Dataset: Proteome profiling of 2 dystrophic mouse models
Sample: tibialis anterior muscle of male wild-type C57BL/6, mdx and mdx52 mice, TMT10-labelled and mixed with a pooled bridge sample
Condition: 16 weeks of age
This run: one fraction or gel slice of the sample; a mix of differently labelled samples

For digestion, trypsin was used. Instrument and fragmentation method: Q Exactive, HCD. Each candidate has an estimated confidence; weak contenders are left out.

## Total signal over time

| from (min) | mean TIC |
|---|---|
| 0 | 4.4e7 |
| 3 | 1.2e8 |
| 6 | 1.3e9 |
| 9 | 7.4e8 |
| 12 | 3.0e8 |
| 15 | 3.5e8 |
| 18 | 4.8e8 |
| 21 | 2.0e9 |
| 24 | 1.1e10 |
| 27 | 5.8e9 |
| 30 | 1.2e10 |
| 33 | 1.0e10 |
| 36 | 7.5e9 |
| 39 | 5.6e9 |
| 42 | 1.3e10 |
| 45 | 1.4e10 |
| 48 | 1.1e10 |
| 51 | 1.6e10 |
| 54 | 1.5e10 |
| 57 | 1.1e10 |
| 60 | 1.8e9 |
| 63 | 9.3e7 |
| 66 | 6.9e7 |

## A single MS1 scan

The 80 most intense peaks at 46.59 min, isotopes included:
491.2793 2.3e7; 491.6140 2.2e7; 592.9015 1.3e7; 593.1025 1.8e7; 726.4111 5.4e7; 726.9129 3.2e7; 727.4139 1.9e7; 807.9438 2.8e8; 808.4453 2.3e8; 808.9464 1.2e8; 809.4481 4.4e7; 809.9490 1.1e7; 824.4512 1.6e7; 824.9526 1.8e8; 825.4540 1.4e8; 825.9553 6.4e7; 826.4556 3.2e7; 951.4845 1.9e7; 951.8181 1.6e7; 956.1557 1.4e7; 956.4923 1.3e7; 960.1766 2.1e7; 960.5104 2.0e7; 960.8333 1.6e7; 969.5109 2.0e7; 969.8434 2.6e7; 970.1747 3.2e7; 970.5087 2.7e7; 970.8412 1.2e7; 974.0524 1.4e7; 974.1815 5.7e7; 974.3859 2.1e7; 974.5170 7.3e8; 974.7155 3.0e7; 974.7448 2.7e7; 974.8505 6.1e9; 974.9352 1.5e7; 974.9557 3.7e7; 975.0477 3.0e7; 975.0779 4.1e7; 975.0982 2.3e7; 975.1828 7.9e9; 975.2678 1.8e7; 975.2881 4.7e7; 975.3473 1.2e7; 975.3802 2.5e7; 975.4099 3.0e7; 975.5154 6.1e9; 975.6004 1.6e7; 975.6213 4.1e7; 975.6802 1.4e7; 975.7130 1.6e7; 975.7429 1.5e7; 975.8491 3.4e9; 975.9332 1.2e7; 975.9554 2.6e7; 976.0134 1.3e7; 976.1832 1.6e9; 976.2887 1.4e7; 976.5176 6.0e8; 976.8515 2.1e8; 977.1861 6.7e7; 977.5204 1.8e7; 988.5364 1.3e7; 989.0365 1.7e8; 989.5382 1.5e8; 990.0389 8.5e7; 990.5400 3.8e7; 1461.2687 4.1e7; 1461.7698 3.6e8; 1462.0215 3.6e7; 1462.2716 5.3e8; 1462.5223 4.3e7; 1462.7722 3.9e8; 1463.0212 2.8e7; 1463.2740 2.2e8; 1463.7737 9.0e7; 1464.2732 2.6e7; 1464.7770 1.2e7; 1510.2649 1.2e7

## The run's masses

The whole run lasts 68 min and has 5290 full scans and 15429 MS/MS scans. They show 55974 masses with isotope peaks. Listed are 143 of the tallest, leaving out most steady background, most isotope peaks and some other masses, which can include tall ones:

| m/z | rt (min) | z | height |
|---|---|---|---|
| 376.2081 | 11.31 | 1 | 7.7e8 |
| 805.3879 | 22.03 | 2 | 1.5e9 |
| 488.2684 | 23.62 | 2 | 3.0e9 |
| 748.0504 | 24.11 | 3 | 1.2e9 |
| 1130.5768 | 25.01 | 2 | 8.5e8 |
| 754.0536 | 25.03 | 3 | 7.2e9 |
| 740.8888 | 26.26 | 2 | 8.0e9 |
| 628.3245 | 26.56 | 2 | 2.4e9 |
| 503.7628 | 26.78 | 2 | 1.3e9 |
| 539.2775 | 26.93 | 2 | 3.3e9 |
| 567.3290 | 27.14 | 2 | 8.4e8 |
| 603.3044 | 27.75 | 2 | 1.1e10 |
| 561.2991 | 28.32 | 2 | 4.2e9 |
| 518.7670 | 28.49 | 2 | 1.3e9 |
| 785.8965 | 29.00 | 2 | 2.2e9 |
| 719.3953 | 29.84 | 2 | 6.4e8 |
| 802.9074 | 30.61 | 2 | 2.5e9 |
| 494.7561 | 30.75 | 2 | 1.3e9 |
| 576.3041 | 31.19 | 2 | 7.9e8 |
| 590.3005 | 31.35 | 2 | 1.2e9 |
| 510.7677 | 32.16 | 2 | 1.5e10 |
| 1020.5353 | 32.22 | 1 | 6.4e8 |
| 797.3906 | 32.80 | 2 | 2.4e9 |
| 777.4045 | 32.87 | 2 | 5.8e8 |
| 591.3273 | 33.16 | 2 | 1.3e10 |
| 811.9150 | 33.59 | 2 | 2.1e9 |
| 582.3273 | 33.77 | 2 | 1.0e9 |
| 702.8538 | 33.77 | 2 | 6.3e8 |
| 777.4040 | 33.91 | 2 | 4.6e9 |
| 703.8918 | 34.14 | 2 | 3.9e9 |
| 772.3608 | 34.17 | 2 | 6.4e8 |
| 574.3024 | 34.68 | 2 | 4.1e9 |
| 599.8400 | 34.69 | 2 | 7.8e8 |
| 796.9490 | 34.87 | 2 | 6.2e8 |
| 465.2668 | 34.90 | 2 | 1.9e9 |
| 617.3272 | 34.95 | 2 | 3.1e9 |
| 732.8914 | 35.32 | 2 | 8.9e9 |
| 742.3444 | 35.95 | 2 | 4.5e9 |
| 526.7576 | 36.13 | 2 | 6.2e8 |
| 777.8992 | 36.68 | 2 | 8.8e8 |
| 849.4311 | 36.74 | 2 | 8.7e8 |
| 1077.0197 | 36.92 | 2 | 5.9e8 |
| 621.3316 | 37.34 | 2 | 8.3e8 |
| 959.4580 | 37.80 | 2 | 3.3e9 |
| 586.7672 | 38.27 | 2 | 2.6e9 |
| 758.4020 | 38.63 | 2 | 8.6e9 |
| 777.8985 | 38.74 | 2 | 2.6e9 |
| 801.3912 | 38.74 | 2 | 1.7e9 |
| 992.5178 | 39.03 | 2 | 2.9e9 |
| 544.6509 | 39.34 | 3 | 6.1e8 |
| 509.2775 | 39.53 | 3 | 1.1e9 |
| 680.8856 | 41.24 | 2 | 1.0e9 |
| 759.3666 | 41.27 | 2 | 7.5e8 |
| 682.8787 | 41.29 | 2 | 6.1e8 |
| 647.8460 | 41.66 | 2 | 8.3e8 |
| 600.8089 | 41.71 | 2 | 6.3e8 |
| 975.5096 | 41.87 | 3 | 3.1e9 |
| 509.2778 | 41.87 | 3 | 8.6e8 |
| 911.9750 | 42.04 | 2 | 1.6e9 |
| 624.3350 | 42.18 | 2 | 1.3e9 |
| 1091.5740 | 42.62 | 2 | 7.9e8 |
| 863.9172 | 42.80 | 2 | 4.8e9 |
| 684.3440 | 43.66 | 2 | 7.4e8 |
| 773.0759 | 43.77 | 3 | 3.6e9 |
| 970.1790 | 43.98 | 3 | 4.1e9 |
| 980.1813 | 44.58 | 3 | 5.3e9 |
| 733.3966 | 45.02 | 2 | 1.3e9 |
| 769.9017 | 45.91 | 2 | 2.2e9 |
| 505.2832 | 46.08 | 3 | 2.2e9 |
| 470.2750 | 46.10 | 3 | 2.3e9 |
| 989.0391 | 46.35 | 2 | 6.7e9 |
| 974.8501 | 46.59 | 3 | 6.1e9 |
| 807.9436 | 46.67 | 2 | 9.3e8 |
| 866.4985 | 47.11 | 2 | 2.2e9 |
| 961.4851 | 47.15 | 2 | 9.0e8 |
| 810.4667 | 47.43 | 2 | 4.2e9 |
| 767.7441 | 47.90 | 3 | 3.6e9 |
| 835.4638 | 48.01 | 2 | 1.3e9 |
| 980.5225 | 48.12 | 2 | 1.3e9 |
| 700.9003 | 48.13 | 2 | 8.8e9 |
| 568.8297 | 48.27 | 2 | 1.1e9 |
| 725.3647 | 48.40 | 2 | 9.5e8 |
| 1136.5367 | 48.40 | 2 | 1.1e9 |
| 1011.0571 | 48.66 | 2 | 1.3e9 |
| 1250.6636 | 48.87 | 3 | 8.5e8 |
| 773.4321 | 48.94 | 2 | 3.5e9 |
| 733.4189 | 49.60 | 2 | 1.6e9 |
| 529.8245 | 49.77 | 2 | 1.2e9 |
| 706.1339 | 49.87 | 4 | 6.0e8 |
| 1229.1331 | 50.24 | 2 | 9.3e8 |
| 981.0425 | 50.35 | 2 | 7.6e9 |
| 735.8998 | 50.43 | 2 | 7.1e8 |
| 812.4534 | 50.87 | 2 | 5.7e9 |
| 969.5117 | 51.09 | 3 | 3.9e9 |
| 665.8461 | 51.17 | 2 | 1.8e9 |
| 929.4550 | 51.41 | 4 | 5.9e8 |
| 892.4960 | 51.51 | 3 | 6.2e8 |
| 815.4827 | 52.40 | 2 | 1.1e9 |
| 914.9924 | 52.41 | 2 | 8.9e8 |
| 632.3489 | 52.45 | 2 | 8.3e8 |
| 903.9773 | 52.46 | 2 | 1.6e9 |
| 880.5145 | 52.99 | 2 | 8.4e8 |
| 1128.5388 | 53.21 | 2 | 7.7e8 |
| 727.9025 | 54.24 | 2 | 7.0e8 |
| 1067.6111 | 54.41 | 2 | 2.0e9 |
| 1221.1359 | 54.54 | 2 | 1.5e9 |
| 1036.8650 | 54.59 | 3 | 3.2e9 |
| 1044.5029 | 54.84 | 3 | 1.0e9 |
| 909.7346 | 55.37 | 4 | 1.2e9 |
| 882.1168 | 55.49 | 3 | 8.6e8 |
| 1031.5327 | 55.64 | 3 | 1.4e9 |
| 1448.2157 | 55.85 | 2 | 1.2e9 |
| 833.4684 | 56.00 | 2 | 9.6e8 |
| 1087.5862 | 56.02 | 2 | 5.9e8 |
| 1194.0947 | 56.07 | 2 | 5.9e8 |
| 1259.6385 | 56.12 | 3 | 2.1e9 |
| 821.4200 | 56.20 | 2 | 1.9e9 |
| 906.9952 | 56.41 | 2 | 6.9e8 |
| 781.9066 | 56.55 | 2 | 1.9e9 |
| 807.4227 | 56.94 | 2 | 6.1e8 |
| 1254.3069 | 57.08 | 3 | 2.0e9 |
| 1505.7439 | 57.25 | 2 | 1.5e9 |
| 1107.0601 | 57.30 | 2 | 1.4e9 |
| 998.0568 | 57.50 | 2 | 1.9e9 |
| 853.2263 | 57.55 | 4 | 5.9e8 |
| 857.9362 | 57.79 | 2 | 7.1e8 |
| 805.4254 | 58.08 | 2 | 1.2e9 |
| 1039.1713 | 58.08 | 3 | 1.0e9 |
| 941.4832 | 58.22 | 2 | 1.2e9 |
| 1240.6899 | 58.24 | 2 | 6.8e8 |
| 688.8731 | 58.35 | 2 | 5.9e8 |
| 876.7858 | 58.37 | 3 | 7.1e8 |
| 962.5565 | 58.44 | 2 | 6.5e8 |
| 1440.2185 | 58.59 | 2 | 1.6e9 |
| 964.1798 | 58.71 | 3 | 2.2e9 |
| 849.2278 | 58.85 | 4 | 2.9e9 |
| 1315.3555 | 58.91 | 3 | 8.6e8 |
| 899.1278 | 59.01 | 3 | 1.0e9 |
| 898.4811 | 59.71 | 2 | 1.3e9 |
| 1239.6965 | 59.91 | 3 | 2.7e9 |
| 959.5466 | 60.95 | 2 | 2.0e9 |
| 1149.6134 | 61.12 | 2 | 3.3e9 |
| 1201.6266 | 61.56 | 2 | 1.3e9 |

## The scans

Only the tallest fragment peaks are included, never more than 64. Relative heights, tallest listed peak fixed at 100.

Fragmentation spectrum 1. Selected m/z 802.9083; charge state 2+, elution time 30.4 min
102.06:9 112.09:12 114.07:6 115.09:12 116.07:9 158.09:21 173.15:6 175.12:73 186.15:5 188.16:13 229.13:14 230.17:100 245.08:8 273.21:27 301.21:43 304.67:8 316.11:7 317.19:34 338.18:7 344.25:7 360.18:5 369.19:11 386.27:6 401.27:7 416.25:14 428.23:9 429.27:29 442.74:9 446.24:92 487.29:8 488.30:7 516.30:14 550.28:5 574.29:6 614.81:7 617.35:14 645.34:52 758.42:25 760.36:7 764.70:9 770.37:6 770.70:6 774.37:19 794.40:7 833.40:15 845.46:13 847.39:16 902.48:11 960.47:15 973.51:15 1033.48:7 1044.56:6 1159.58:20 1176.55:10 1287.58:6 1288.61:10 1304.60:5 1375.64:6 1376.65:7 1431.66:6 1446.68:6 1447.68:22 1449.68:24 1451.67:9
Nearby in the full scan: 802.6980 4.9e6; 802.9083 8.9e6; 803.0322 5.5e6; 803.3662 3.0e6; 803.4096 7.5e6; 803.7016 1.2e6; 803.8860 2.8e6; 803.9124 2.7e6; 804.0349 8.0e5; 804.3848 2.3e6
Interpreted peaks: 175.12 y1 +R, 317.19 y3 +AA, 446.24 y4 +E, 760.36 y8, 847.39 y9 +S, 960.47 y10 +L, 1176.55 y12 +SE, 1304.60 y13 +Q, 301.21 b1 +[TMT6plex]-A, 429.27 b2 +Q, 516.30 b3 +S, 645.34 b4 +E, 758.42 b5 +L, 845.46 b6 +S, 902.48 b7 +G, 973.51 b8 +A, 1044.56 b9 +A, 1159.58 b10 +D, 158.09 y1-17, 229.13 y2-17, 428.23 y4-18, 1287.58 y13-17, 273.21 a1, 401.27 a2, 488.30 a3, 617.35 a4, 794.40 parent-17^2, 245.08 internal DE, 316.11 internal ADE, 102.06 imm E, 112.09 imm R-17, 230.17 tag ion
ID: [TMT6plex]-AQSELSGAADEAAR
Chance of being right: 99%

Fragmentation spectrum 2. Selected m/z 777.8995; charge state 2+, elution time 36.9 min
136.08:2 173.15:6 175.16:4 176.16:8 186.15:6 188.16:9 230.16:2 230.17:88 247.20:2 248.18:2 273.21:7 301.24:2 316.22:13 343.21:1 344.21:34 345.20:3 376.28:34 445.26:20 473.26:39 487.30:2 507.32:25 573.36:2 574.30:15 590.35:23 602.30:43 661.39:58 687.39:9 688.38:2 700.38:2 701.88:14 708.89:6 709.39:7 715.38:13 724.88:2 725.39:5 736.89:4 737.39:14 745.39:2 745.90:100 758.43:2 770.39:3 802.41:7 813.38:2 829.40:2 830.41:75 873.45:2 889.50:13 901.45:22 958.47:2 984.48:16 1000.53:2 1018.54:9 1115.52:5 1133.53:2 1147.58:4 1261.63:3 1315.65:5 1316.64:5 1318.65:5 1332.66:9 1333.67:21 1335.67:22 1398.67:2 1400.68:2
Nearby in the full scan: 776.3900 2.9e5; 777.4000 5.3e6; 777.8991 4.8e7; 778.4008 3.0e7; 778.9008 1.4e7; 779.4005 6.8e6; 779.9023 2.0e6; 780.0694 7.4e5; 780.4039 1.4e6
Interpreted peaks: 376.28 y1 +K[TMT6plex], 507.32 y2 +M, 725.39 y4 +AM[Oxidation], 344.21 b1 +[TMT6plex]-N, 473.26 b2 +E, 602.30 b3 +E, 715.38 b4 +L, 830.41 b5 +D, 901.45 b6 +A, 590.35 y3-64, 661.39 y4-64, 889.50 y6-64, 1018.54 y7-64, 1147.58 y8-64, 813.38 b5-17, 984.48 b7-64, 1115.52 b8-64, 316.22 a1, 445.26 a2, 574.30 a3, 687.39 a4, 802.41 a5, 873.45 a6, 745.90 parent-64^2, 230.17 tag ion
ID: [TMT6plex]-NEELDAM[Oxidation]MK[TMT6plex]
Chance of being right: 99%

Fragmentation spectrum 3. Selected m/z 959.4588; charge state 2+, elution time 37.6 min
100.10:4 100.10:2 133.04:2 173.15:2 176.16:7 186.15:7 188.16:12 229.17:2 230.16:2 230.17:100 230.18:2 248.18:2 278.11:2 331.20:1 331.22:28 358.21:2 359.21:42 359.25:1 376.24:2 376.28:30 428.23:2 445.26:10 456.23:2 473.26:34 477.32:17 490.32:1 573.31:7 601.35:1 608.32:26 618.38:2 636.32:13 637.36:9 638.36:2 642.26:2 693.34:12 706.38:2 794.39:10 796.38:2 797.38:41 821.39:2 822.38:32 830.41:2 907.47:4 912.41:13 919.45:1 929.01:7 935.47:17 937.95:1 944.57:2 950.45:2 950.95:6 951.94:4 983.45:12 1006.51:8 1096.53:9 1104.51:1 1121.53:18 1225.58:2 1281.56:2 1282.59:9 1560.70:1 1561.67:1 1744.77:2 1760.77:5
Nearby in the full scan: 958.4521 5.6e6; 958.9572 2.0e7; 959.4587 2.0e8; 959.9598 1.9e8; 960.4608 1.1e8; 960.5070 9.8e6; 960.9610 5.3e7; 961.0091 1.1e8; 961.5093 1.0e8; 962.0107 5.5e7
Interpreted peaks: 376.28 y1 +K[TMT6plex], 477.32 y2 +T, 797.38 y4 +C[Carbamidomethyl]C[Carbamidomethyl], 912.41 y5 +D, 983.45 y6 +A, 1096.53 y7 +L, 1225.58 y8 +E, 1282.59 y9 +G, 359.21 b1 +[TMT6plex]-E, 473.26 b2 +N, 636.32 b3 +Y, 693.34 b4 +G, 822.38 b5 +E, 935.47 b6 +L, 1006.51 b7 +A, 1121.53 b8 +D, 1281.56 b9 +C[Carbamidomethyl], 359.25 y1-17, 456.23 b2-17, 1104.51 b8-17, 331.22 a1, 445.26 a2, 608.32 a3, 794.39 a5, 907.47 a6, 950.45 parent-18^2, 950.95 parent-17^2, 278.11 internal NY, 133.04 imm C(cam), 230.17 tag ion
ID: [TMT6plex]-ENYGELADC[Carbamidomethyl]C[Carbamidomethyl]TK[TMT6plex]
Chance of being right: 99%

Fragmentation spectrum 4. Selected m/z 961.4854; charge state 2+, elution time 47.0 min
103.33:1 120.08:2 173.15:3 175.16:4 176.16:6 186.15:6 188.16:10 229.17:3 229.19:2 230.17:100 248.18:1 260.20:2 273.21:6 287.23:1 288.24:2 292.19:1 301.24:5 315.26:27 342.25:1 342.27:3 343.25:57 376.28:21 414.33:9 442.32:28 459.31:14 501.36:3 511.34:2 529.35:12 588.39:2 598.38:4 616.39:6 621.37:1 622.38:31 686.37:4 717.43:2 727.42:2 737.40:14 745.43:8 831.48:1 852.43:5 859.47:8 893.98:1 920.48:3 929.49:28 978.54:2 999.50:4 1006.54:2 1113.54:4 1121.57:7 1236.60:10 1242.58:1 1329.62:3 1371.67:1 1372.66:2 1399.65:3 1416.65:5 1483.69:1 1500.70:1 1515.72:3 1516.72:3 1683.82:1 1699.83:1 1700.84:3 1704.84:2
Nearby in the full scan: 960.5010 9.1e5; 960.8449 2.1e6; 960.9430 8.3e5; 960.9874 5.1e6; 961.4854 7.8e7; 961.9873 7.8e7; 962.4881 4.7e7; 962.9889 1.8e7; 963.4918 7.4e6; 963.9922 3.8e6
Interpreted peaks: 376.28 y1 +K[TMT6plex], 686.37 y3 +YM[Oxidation], 343.25 b1 +[TMT6plex]-L, 442.32 b2 +V, 529.35 b3 +S, 616.39 b4 +S, 745.43 b5 +E, 859.47 b6 +N, 1006.54 b7 +F, 1121.57 b8 +D, 1236.60 b9 +D, 1399.65 b10 +Y, 459.31 y2-64, 622.38 y3-64, 737.40 y4-64, 852.43 y5-64, 999.50 y6-64, 1113.54 y7-64, 1242.58 y8-64, 1329.62 y9-64, 1416.65 y10-64, 1515.72 y11-64, 511.34 b3-18, 598.38 b4-18, 727.42 b5-18, 315.26 a1, 414.33 a2, 501.36 a3, 588.39 a4, 717.43 a5, 831.48 a6, 978.54 a7, 1371.67 a10, 929.49 parent-64^2, 120.08 imm F, 230.17 tag ion, 1516.72 y11-64 13C
ID: [TMT6plex]-LVSSENFDDYM[Oxidation]K[TMT6plex]
Chance of being right: 99%

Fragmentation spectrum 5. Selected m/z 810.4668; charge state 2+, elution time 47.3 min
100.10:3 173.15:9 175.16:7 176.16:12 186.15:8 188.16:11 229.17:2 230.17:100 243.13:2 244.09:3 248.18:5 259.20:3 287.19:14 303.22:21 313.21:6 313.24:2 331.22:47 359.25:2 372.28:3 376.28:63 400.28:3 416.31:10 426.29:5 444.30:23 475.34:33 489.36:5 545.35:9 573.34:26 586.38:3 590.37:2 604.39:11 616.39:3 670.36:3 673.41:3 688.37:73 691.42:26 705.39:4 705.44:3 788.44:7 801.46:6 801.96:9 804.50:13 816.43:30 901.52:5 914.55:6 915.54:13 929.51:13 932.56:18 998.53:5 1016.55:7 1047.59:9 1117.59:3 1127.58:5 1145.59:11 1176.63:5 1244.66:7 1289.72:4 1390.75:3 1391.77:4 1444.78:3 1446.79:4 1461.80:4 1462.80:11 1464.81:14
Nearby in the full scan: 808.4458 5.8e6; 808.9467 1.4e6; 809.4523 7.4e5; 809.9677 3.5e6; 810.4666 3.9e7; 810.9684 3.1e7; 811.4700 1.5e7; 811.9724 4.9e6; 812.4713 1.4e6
Interpreted peaks: 376.28 y1 +K[TMT6plex], 475.34 y2 +V, 604.39 y3 +E, 691.42 y4 +S, 804.50 y5 +L, 932.56 y6 +Q, 1047.59 y7 +D, 1176.63 y8 +E, 1289.72 y9 +L, 331.22 b1 +[TMT6plex]-T, 444.30 b2 +L, 573.34 b3 +E, 688.37 b4 +D, 816.43 b5 +Q, 929.51 b6 +L, 1016.55 b7 +S, 1145.59 b8 +E, 1244.66 b9 +V, 359.25 y1-17, 586.38 y3-18, 673.41 y4-18, 914.55 y6-18, 915.54 y6-17, 426.29 b2-18, 670.36 b4-18, 998.53 b7-18, 1127.58 b8-18, 303.22 a1, 416.31 a2, 545.35 a3, 788.44 a5, 901.52 a6, 1117.59 a8, 801.46 parent-18^2, 243.13 internal LE, 244.09 internal DQ, 230.17 tag ion, 801.96 parent-18^2 13C
ID: [TMT6plex]-TLEDQLSEVK[TMT6plex]
Chance of being right: 99%

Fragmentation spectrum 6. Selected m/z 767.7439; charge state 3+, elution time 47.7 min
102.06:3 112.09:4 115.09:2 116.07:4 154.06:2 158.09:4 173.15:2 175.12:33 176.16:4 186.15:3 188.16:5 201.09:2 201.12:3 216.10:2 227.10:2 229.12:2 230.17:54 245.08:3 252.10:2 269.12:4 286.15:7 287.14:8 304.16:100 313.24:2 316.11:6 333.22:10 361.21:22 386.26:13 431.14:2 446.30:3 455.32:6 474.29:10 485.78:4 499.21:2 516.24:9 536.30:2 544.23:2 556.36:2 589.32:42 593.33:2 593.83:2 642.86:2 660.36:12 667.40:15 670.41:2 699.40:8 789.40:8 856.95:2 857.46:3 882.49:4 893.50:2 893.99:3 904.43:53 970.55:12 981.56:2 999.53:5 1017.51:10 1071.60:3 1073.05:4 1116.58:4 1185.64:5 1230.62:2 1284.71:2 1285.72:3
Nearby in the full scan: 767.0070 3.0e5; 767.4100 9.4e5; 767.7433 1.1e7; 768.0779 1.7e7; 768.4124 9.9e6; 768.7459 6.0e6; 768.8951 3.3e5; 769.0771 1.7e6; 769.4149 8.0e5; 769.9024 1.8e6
Interpreted peaks: 175.12 y1 +R, 304.16 y2 +E, 516.24 y4 +PD, 970.55 y6 +PK[TMT6plex], 485.78 y6^2, 1071.60 y7 +T, 536.30 y7^2, 1185.64 y8 +N, 593.33 y8^2, 1284.71 y9 +V, 642.86 y9^2, 699.40 y10^2 +I, 856.95 y13^2 +AED, 361.21 b1 +[TMT6plex]-M, 474.29 b2 +L, 589.32 b3 +D, 660.36 b4 +A, 789.40 b5 +E, 904.43 b6 +D, 1017.51 b7 +I, 1116.58 b8 +V, 1230.62 b9 +N, 893.50 b12^2 +TPK[TMT6plex], 999.53 b14^2 +PD, 158.09 y1-17, 286.15 y2-18, 287.14 y2-17, 499.21 y4-17, 333.22 a1, 446.30 a2, 201.09 internal AE, 201.12 internal LD-28, 216.10 internal NT, 229.12 internal LD, 245.08 internal ED, 316.11 internal DAE, 431.14 internal DAED, 455.32 internal PK[TMT6plex], 556.36 internal TPK[TMT6plex], 667.40 internal PK[TMT6plex]PD, 670.41 internal NTPK[TMT6plex], 102.06 imm E, 112.09 imm R-17, 230.17 tag ion, 593.83 y8^2 13C, 857.46 y13^2 13C, 893.99 b12^2 13C, 1285.72 y9 13C
ID: [TMT6plex]-MLDAEDIVNTPK[TMT6plex]PDER
Chance of being right: 99%

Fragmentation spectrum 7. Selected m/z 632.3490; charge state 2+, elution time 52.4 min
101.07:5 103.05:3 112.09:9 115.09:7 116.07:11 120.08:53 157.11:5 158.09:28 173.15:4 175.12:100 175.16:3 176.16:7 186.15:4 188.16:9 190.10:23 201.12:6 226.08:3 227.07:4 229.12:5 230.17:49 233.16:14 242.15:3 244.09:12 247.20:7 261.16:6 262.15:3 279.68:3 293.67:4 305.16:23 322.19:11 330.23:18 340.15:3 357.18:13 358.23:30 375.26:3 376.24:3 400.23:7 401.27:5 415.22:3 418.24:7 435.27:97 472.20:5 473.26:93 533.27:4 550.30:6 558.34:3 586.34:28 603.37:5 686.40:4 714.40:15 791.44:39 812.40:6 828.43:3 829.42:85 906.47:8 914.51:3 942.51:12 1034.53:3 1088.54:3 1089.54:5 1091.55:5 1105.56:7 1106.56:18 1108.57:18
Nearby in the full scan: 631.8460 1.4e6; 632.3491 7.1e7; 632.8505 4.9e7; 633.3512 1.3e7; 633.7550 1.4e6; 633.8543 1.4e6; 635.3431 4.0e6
Interpreted peaks: 175.12 y1 +R, 322.19 y2 +F, 435.27 y3 +L, 550.30 y4 +D, 791.44 y6 +LQ, 906.47 y7 +D, 358.23 b1 +[TMT6plex]-Q, 473.26 b2 +D, 586.34 b3 +L, 714.40 b4 +Q, 829.42 b5 +D, 942.51 b6 +L, 157.11 y1-18, 158.09 y1-17, 305.16 y2-17, 418.24 y3-17, 533.27 y4-17, 812.40 b5-17, 330.23 a1, 558.34 a3, 686.40 a4, 914.51 a6, 201.12 internal DL-28, 229.12 internal DL, 233.16 internal LF-28, 242.15 internal LQ, 244.09 internal QD, 261.16 internal LF, 357.18 internal DLQ, 472.20 internal DLQD, 101.07 imm Q, 112.09 imm R-17, 120.08 imm F, 230.17 tag ion
ID: [TMT6plex]-QDLQDLFR
Chance of being right: 99%

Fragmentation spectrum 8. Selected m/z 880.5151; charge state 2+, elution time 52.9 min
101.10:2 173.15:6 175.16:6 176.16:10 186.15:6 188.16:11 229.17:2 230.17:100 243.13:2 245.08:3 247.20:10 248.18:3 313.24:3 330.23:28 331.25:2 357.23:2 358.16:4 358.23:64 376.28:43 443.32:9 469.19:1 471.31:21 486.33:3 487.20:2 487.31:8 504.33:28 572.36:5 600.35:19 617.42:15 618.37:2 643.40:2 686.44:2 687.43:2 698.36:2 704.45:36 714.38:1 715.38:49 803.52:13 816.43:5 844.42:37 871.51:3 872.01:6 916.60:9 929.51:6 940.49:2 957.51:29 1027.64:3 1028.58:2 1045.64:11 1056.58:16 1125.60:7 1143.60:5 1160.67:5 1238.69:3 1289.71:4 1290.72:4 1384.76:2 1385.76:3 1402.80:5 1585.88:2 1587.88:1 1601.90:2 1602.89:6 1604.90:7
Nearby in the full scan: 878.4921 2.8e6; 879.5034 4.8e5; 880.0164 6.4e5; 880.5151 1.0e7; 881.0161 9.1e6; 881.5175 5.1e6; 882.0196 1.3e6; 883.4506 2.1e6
Interpreted peaks: 376.28 y1 +K[TMT6plex], 504.33 y2 +Q, 617.42 y3 +L, 704.45 y4 +S, 803.52 y5 +V, 916.60 y6 +L, 1045.64 y7 +E, 1160.67 y8 +D, 1289.71 y9 +E, 1402.80 y10 +L, 358.23 b1 +[TMT6plex]-Q, 471.31 b2 +L, 600.35 b3 +E, 715.38 b4 +D, 844.42 b5 +E, 957.51 b6 +L, 1056.58 b7 +V, 1143.60 b8 +S, 1384.76 b10 +LQ, 486.33 y2-18, 487.31 y2-17, 686.44 y4-18, 687.43 y4-17, 1027.64 y7-18, 1385.76 y10-17, 698.36 b4-17, 940.49 b6-17, 1125.60 b8-18, 1238.69 b9-18, 330.23 a1, 443.32 a2, 572.36 a3, 816.43 a5, 929.51 a6, 1028.58 a7, 871.51 parent-18^2, 872.01 parent-17^2, 243.13 internal LE, 245.08 internal ED, 358.16 internal LED, 487.20 internal LEDE, 230.17 tag ion, 1290.72 y9 13C
ID: [TMT6plex]-QLEDELVSLQK[TMT6plex]
Chance of being right: 99%

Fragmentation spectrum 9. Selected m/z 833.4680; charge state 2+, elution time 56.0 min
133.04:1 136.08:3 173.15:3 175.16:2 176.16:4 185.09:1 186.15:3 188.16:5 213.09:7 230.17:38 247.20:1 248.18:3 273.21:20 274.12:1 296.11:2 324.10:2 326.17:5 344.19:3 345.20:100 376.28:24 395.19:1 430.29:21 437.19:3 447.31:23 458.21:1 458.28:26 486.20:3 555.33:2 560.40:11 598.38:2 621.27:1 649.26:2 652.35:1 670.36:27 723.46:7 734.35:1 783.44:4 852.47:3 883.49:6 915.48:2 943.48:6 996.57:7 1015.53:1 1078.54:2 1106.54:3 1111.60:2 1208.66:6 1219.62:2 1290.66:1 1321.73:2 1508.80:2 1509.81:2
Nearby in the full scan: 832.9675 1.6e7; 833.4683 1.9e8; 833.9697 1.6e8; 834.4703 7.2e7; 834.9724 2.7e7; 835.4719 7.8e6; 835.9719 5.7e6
Interpreted peaks: 376.28 y1 +K[TMT6plex], 447.31 y2 +A, 560.40 y3 +L, 723.46 y4 +Y, 883.49 y5 +C[Carbamidomethyl], 996.57 y6 +L, 1111.60 y7 +D, 1208.66 y8 +P, 1321.73 y9 +L, 345.20 b1 +[TMT6plex]-D, 458.28 b2 +L, 555.33 b3 +P, 670.36 b4 +D, 783.44 b5 +L, 943.48 b6 +C[Carbamidomethyl], 1106.54 b7 +Y, 1219.62 b8 +L, 1290.66 b9 +A, 652.35 b4-18, 430.29 a2, 915.48 a6, 1078.54 a7, 185.09 internal PD-28, 213.09 internal PD, 274.12 internal LC[Carbamidomethyl], 296.11 internal C[Carbamidomethyl]Y-28, 324.10 internal C[Carbamidomethyl]Y, 326.17 internal LPD, 437.19 internal LC[Carbamidomethyl]Y, 486.20 internal PDLC[Carbamidomethyl], 649.26 internal PDLC[Carbamidomethyl]Y, 133.04 imm C(cam), 136.08 imm Y, 230.17 tag ion
ID: [TMT6plex]-DLPDLC[Carbamidomethyl]YLAK[TMT6plex]
Chance of being right: 99%

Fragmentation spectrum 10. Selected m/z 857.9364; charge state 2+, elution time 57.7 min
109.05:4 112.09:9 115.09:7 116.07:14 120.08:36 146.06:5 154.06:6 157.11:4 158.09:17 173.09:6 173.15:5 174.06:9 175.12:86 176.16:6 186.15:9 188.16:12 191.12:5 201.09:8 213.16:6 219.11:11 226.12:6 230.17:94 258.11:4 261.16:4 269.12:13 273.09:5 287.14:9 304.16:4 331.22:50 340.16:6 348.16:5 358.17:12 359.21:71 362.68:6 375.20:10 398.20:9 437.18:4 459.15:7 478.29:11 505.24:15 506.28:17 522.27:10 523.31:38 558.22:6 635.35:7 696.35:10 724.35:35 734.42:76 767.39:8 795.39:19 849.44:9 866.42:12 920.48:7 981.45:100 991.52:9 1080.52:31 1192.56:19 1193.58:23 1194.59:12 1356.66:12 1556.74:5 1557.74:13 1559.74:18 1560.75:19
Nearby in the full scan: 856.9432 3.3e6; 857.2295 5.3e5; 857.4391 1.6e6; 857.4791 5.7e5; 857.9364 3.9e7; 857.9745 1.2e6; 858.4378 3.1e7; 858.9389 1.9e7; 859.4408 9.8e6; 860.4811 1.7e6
Interpreted peaks: 175.12 y1 +R, 304.16 y2 +E, 375.20 y3 +A, 522.27 y4 +F, 635.35 y5 +I, 734.42 y6 +V, 849.44 y7 +D, 920.48 y8 +A, 991.52 y9 +A, 1356.66 y11 +FW[Dioxidation], 359.21 b1 +[TMT6plex]-E, 506.28 b2 +F, 724.35 b3 +W[Dioxidation], 795.39 b4 +A, 866.42 b5 +A, 981.45 b6 +D, 1080.52 b7 +V, 157.11 y1-18, 158.09 y1-17, 287.14 y2-17, 358.17 y3-17, 505.24 y4-17, 1192.56 y10-17, 331.22 a1, 478.29 a2, 696.35 a3, 767.39 a4, 173.09 internal AE-28, 191.12 internal FA-28, 201.09 internal AE, 213.16 internal VI, 219.11 internal FA, 258.11 internal AAD, 261.16 internal IF, 348.16 internal FAE, 437.18 internal FW[Dioxidation]A, 112.09 imm R-17, 120.08 imm F, 230.17 tag ion, 1193.58 y10-17 13C
ID: [TMT6plex]-EFW[Dioxidation]AADVIFAER
Chance of being right: 90%

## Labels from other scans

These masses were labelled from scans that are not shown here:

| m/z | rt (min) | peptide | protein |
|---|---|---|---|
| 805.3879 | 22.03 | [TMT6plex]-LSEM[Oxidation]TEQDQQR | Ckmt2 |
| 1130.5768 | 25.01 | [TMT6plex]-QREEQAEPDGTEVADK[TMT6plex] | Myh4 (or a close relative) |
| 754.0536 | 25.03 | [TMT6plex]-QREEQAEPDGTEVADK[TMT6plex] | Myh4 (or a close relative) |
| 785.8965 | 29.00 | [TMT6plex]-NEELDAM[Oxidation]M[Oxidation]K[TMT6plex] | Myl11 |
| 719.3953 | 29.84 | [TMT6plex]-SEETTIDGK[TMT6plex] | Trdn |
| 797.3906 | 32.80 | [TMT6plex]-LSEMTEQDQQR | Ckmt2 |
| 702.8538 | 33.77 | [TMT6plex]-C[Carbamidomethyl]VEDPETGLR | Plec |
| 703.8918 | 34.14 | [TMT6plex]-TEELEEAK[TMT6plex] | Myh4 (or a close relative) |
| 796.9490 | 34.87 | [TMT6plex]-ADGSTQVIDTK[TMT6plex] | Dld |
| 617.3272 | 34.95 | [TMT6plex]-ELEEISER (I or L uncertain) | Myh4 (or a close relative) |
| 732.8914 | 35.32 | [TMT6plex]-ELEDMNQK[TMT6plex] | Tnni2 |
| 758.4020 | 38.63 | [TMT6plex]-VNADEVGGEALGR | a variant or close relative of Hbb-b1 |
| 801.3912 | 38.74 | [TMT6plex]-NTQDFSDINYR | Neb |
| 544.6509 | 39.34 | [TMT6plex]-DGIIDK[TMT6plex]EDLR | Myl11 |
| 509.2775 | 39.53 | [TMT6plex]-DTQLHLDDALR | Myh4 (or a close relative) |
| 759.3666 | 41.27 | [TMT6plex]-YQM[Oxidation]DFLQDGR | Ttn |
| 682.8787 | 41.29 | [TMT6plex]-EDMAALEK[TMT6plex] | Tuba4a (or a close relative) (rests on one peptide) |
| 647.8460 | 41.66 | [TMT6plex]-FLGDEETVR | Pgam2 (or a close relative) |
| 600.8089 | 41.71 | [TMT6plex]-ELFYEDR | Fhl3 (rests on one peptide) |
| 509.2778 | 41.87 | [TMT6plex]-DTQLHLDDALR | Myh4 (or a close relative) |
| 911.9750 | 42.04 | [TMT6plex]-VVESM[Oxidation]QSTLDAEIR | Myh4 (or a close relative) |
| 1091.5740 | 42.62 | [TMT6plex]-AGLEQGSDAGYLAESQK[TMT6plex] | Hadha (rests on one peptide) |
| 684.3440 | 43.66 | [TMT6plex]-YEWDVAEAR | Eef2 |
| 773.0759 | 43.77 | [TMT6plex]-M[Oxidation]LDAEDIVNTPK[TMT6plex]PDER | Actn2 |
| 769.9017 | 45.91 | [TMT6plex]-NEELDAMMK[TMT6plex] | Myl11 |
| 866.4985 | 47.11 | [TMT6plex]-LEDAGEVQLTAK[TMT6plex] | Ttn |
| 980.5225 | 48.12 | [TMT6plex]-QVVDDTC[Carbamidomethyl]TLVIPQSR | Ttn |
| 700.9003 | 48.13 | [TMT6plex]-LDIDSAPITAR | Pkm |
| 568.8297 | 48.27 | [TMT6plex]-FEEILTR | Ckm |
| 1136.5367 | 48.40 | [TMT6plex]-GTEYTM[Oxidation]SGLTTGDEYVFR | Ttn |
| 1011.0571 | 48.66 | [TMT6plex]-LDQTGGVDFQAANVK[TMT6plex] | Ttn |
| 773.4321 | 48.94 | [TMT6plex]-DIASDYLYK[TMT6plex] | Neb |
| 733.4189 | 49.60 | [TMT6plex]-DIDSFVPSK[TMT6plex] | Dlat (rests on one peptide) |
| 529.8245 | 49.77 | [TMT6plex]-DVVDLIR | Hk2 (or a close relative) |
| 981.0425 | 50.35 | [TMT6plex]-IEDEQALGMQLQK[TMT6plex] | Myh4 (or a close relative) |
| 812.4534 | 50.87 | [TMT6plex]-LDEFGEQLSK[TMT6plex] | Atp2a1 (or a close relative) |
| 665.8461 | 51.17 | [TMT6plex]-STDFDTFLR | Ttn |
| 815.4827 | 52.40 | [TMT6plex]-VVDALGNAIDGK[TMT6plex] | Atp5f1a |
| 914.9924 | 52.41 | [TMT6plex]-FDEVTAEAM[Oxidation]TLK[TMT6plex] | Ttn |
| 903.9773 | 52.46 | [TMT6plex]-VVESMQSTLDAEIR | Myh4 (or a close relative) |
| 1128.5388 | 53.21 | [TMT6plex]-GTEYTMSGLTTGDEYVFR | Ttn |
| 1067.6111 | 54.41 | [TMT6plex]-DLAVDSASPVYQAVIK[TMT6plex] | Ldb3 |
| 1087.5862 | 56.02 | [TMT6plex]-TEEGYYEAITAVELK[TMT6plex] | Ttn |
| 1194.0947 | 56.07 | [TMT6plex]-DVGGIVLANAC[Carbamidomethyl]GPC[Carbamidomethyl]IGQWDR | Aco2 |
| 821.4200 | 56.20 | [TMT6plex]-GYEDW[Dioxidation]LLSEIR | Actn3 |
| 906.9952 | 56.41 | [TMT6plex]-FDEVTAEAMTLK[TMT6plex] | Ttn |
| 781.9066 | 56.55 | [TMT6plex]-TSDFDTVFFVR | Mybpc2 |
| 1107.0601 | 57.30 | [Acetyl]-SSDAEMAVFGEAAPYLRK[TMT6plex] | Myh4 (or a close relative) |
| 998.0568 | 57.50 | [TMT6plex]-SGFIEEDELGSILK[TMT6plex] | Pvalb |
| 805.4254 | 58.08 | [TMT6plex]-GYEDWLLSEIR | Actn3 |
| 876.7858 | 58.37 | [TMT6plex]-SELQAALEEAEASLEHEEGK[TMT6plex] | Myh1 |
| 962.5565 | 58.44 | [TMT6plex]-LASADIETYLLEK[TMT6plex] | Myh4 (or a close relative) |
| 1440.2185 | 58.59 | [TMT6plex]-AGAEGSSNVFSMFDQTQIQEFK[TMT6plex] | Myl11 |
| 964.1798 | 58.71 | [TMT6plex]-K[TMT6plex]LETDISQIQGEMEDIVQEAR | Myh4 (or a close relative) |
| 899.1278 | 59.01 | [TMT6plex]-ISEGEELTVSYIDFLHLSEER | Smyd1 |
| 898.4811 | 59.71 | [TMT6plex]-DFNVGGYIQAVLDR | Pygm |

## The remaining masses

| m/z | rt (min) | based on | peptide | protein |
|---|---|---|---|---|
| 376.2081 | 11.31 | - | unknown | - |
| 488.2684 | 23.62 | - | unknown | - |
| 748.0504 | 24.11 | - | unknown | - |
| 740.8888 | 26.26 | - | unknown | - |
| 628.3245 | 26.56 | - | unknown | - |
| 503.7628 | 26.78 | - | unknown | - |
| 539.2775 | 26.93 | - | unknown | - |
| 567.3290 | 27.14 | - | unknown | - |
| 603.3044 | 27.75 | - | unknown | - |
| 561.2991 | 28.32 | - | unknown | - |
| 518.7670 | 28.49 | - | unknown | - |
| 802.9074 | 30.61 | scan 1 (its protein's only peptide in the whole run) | [TMT6plex]-AQSELSGAADEAAR | Atp5f1d (rests on one peptide) |
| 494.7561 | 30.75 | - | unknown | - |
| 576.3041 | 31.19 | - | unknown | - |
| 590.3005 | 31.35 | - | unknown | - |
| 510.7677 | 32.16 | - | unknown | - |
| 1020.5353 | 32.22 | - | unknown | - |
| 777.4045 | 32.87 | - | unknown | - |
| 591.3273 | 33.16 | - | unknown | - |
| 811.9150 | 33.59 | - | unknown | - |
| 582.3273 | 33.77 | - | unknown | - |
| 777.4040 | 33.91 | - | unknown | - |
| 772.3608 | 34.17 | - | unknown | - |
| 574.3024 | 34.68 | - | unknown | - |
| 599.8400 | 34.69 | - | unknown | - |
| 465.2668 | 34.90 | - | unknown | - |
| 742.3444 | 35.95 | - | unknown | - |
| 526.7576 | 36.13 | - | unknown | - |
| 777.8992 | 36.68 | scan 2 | [TMT6plex]-NEELDAM[Oxidation]MK[TMT6plex] | Myl11 |
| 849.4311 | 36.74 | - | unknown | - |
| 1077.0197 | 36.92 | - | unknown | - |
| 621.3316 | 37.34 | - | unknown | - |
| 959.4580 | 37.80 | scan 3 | [TMT6plex]-ENYGELADC[Carbamidomethyl]C[Carbamidomethyl]TK[TMT6plex] | Alb |
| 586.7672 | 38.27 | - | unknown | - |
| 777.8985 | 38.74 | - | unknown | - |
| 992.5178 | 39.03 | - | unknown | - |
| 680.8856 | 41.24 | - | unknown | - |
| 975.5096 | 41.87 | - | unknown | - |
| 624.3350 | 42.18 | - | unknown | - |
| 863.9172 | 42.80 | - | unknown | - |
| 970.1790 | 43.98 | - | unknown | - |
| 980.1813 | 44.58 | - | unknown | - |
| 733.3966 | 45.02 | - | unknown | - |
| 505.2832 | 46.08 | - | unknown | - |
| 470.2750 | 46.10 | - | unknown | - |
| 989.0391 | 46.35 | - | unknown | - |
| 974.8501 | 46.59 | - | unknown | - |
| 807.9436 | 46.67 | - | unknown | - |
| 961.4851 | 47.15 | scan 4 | [TMT6plex]-LVSSENFDDYM[Oxidation]K[TMT6plex] | Fabp4 |
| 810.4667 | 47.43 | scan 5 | [TMT6plex]-TLEDQLSEVK[TMT6plex] | Myh4 |
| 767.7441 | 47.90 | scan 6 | [TMT6plex]-MLDAEDIVNTPK[TMT6plex]PDER | Actn2 |
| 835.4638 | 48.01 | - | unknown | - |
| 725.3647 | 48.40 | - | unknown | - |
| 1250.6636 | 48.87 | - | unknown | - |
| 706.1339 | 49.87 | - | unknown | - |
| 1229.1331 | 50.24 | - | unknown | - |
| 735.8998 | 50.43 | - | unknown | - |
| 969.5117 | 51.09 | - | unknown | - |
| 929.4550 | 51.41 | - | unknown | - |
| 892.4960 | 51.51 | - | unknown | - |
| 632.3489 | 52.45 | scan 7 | [TMT6plex]-QDLQDLFR | Cpt1b |
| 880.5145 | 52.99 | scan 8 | [TMT6plex]-QLEDELVSLQK[TMT6plex] | Tpm1 |
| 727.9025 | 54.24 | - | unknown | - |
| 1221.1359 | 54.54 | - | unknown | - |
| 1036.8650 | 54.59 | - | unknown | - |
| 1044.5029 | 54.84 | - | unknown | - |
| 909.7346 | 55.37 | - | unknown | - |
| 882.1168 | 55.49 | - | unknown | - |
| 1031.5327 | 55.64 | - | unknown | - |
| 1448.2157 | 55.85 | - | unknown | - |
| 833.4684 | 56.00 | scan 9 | [TMT6plex]-DLPDLC[Carbamidomethyl]YLAK[TMT6plex] | Ttn |
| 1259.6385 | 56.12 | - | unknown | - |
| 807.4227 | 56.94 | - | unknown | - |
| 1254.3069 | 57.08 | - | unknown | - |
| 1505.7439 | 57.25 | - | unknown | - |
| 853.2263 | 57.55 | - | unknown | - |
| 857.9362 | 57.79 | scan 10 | [TMT6plex]-EFW[Dioxidation]AADVIFAER | Smyd1 |
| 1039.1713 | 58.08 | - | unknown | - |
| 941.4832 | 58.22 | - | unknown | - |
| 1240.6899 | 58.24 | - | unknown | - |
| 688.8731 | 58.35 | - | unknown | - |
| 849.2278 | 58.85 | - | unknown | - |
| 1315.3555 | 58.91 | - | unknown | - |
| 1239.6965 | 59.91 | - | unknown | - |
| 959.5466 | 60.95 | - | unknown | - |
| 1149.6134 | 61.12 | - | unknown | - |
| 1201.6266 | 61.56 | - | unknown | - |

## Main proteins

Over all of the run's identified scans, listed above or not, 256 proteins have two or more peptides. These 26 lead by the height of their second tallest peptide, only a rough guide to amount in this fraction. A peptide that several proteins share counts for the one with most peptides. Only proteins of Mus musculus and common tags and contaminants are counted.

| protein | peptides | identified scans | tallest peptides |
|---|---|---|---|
| Myosin-4 (Myh4, Q5SX39) | 85 | 208 | 7.6e9 7.2e9 5.1e9 |
| Pyruvate kinase PKM (Pkm, P52480) | 7 | 18 | 8.8e9 7.0e9 7.9e7 |
| Actin, alpha skeletal muscle (Acta1, P68134) | 14 | 82 | 1.2e10 3.8e9 1.5e9 |
| Titin (Ttn, A2ASS6) | 175 | 239 | 2.2e9 1.8e9 1.3e9 |
| Nebulin (Neb, A0A571BF58) | 56 | 68 | 3.5e9 1.7e9 4.6e8 |
| Myosin regulatory light chain 11 (Myl11, P97457) | 13 | 41 | 2.2e9 1.6e9 6.1e8 |
| Creatine kinase M-type (Ckm, P07310) | 5 | 8 | 1.1e9 9.7e8 3.1e7 |
| Histone-lysine N-methyltransferase Smyd1 (Smyd1, P97443) | 3 | 8 | 1.0e9 7.1e8 2.8e7 |
| Troponin I, fast skeletal muscle (Tnni2, P13412) | 4 | 18 | 8.9e9 4.8e8 1.1e7 |
| Tropomyosin alpha-1 chain (Tpm1, P58771) | 17 | 24 | 8.4e8 4.5e8 2.5e8 |
| Myosin-binding protein C, slow-type (Mybpc1, Q6P6L5) | 11 | 17 | 5.7e8 4.5e8 5.9e7 |
| Sarcoplasmic/endoplasmic reticulum calcium ATPase 1 (Atp2a1, Q8R429) | 9 | 17 | 5.7e9 3.4e8 1.9e8 |
| Parvalbumin alpha (Pvalb, P32848) | 7 | 12 | 1.9e9 3.2e8 9.9e7 |
| Myosin-1 (Myh1, Q5SX40) | 20 | 38 | 7.1e8 2.8e8 2.3e8 |
| Alpha-actinin-3 (Actn3, O88990) | 17 | 25 | 1.9e9 2.6e8 1.5e8 |
| ATP synthase F(1) complex subunit alpha, mitochondrial (Atp5f1a, Q03265) | 8 | 8 | 1.1e9 2.6e8 6.3e7 |
| Plectin (Plec, Q9QXS1) | 17 | 18 | 6.3e8 2.5e8 1.8e8 |
| Serotransferrin (Tf, Q921I1) | 4 | 9 | 2.1e8 2.0e8 6.5e7 |
| Fructose-bisphosphate aldolase A (Aldoa, P05064) | 8 | 23 | 5.2e8 1.9e8 4.5e7 |
| Ryanodine receptor 1 (Ryr1, E9PZQ0) | 13 | 14 | 3.2e8 1.7e8 6.8e7 |
| Glycogen phosphorylase, muscle form (Pygm, Q9WUB3) | 9 | 14 | 1.3e9 1.5e8 1.3e8 |
| Albumin (Alb, P07724) | 8 | 12 | 3.3e9 1.4e8 3.3e7 |
| ATP synthase F(1) complex catalytic subunit beta, mitochondrial (Atp5f1b, P56480) | 7 | 9 | 1.5e8 1.4e8 5.8e7 |
| 14-3-3 protein zeta/delta (Ywhaz, P63101) | 5 | 6 | 2.6e8 1.4e8 1.7e7 |
| Tropomyosin beta chain (Tpm2, P58774) | 8 | 9 | 1.6e8 1.3e8 5.0e7 |
| Myosin-binding protein C, fast-type (Mybpc2, Q5XKE0) | 13 | 15 | 1.9e9 1.2e8 8.6e7 |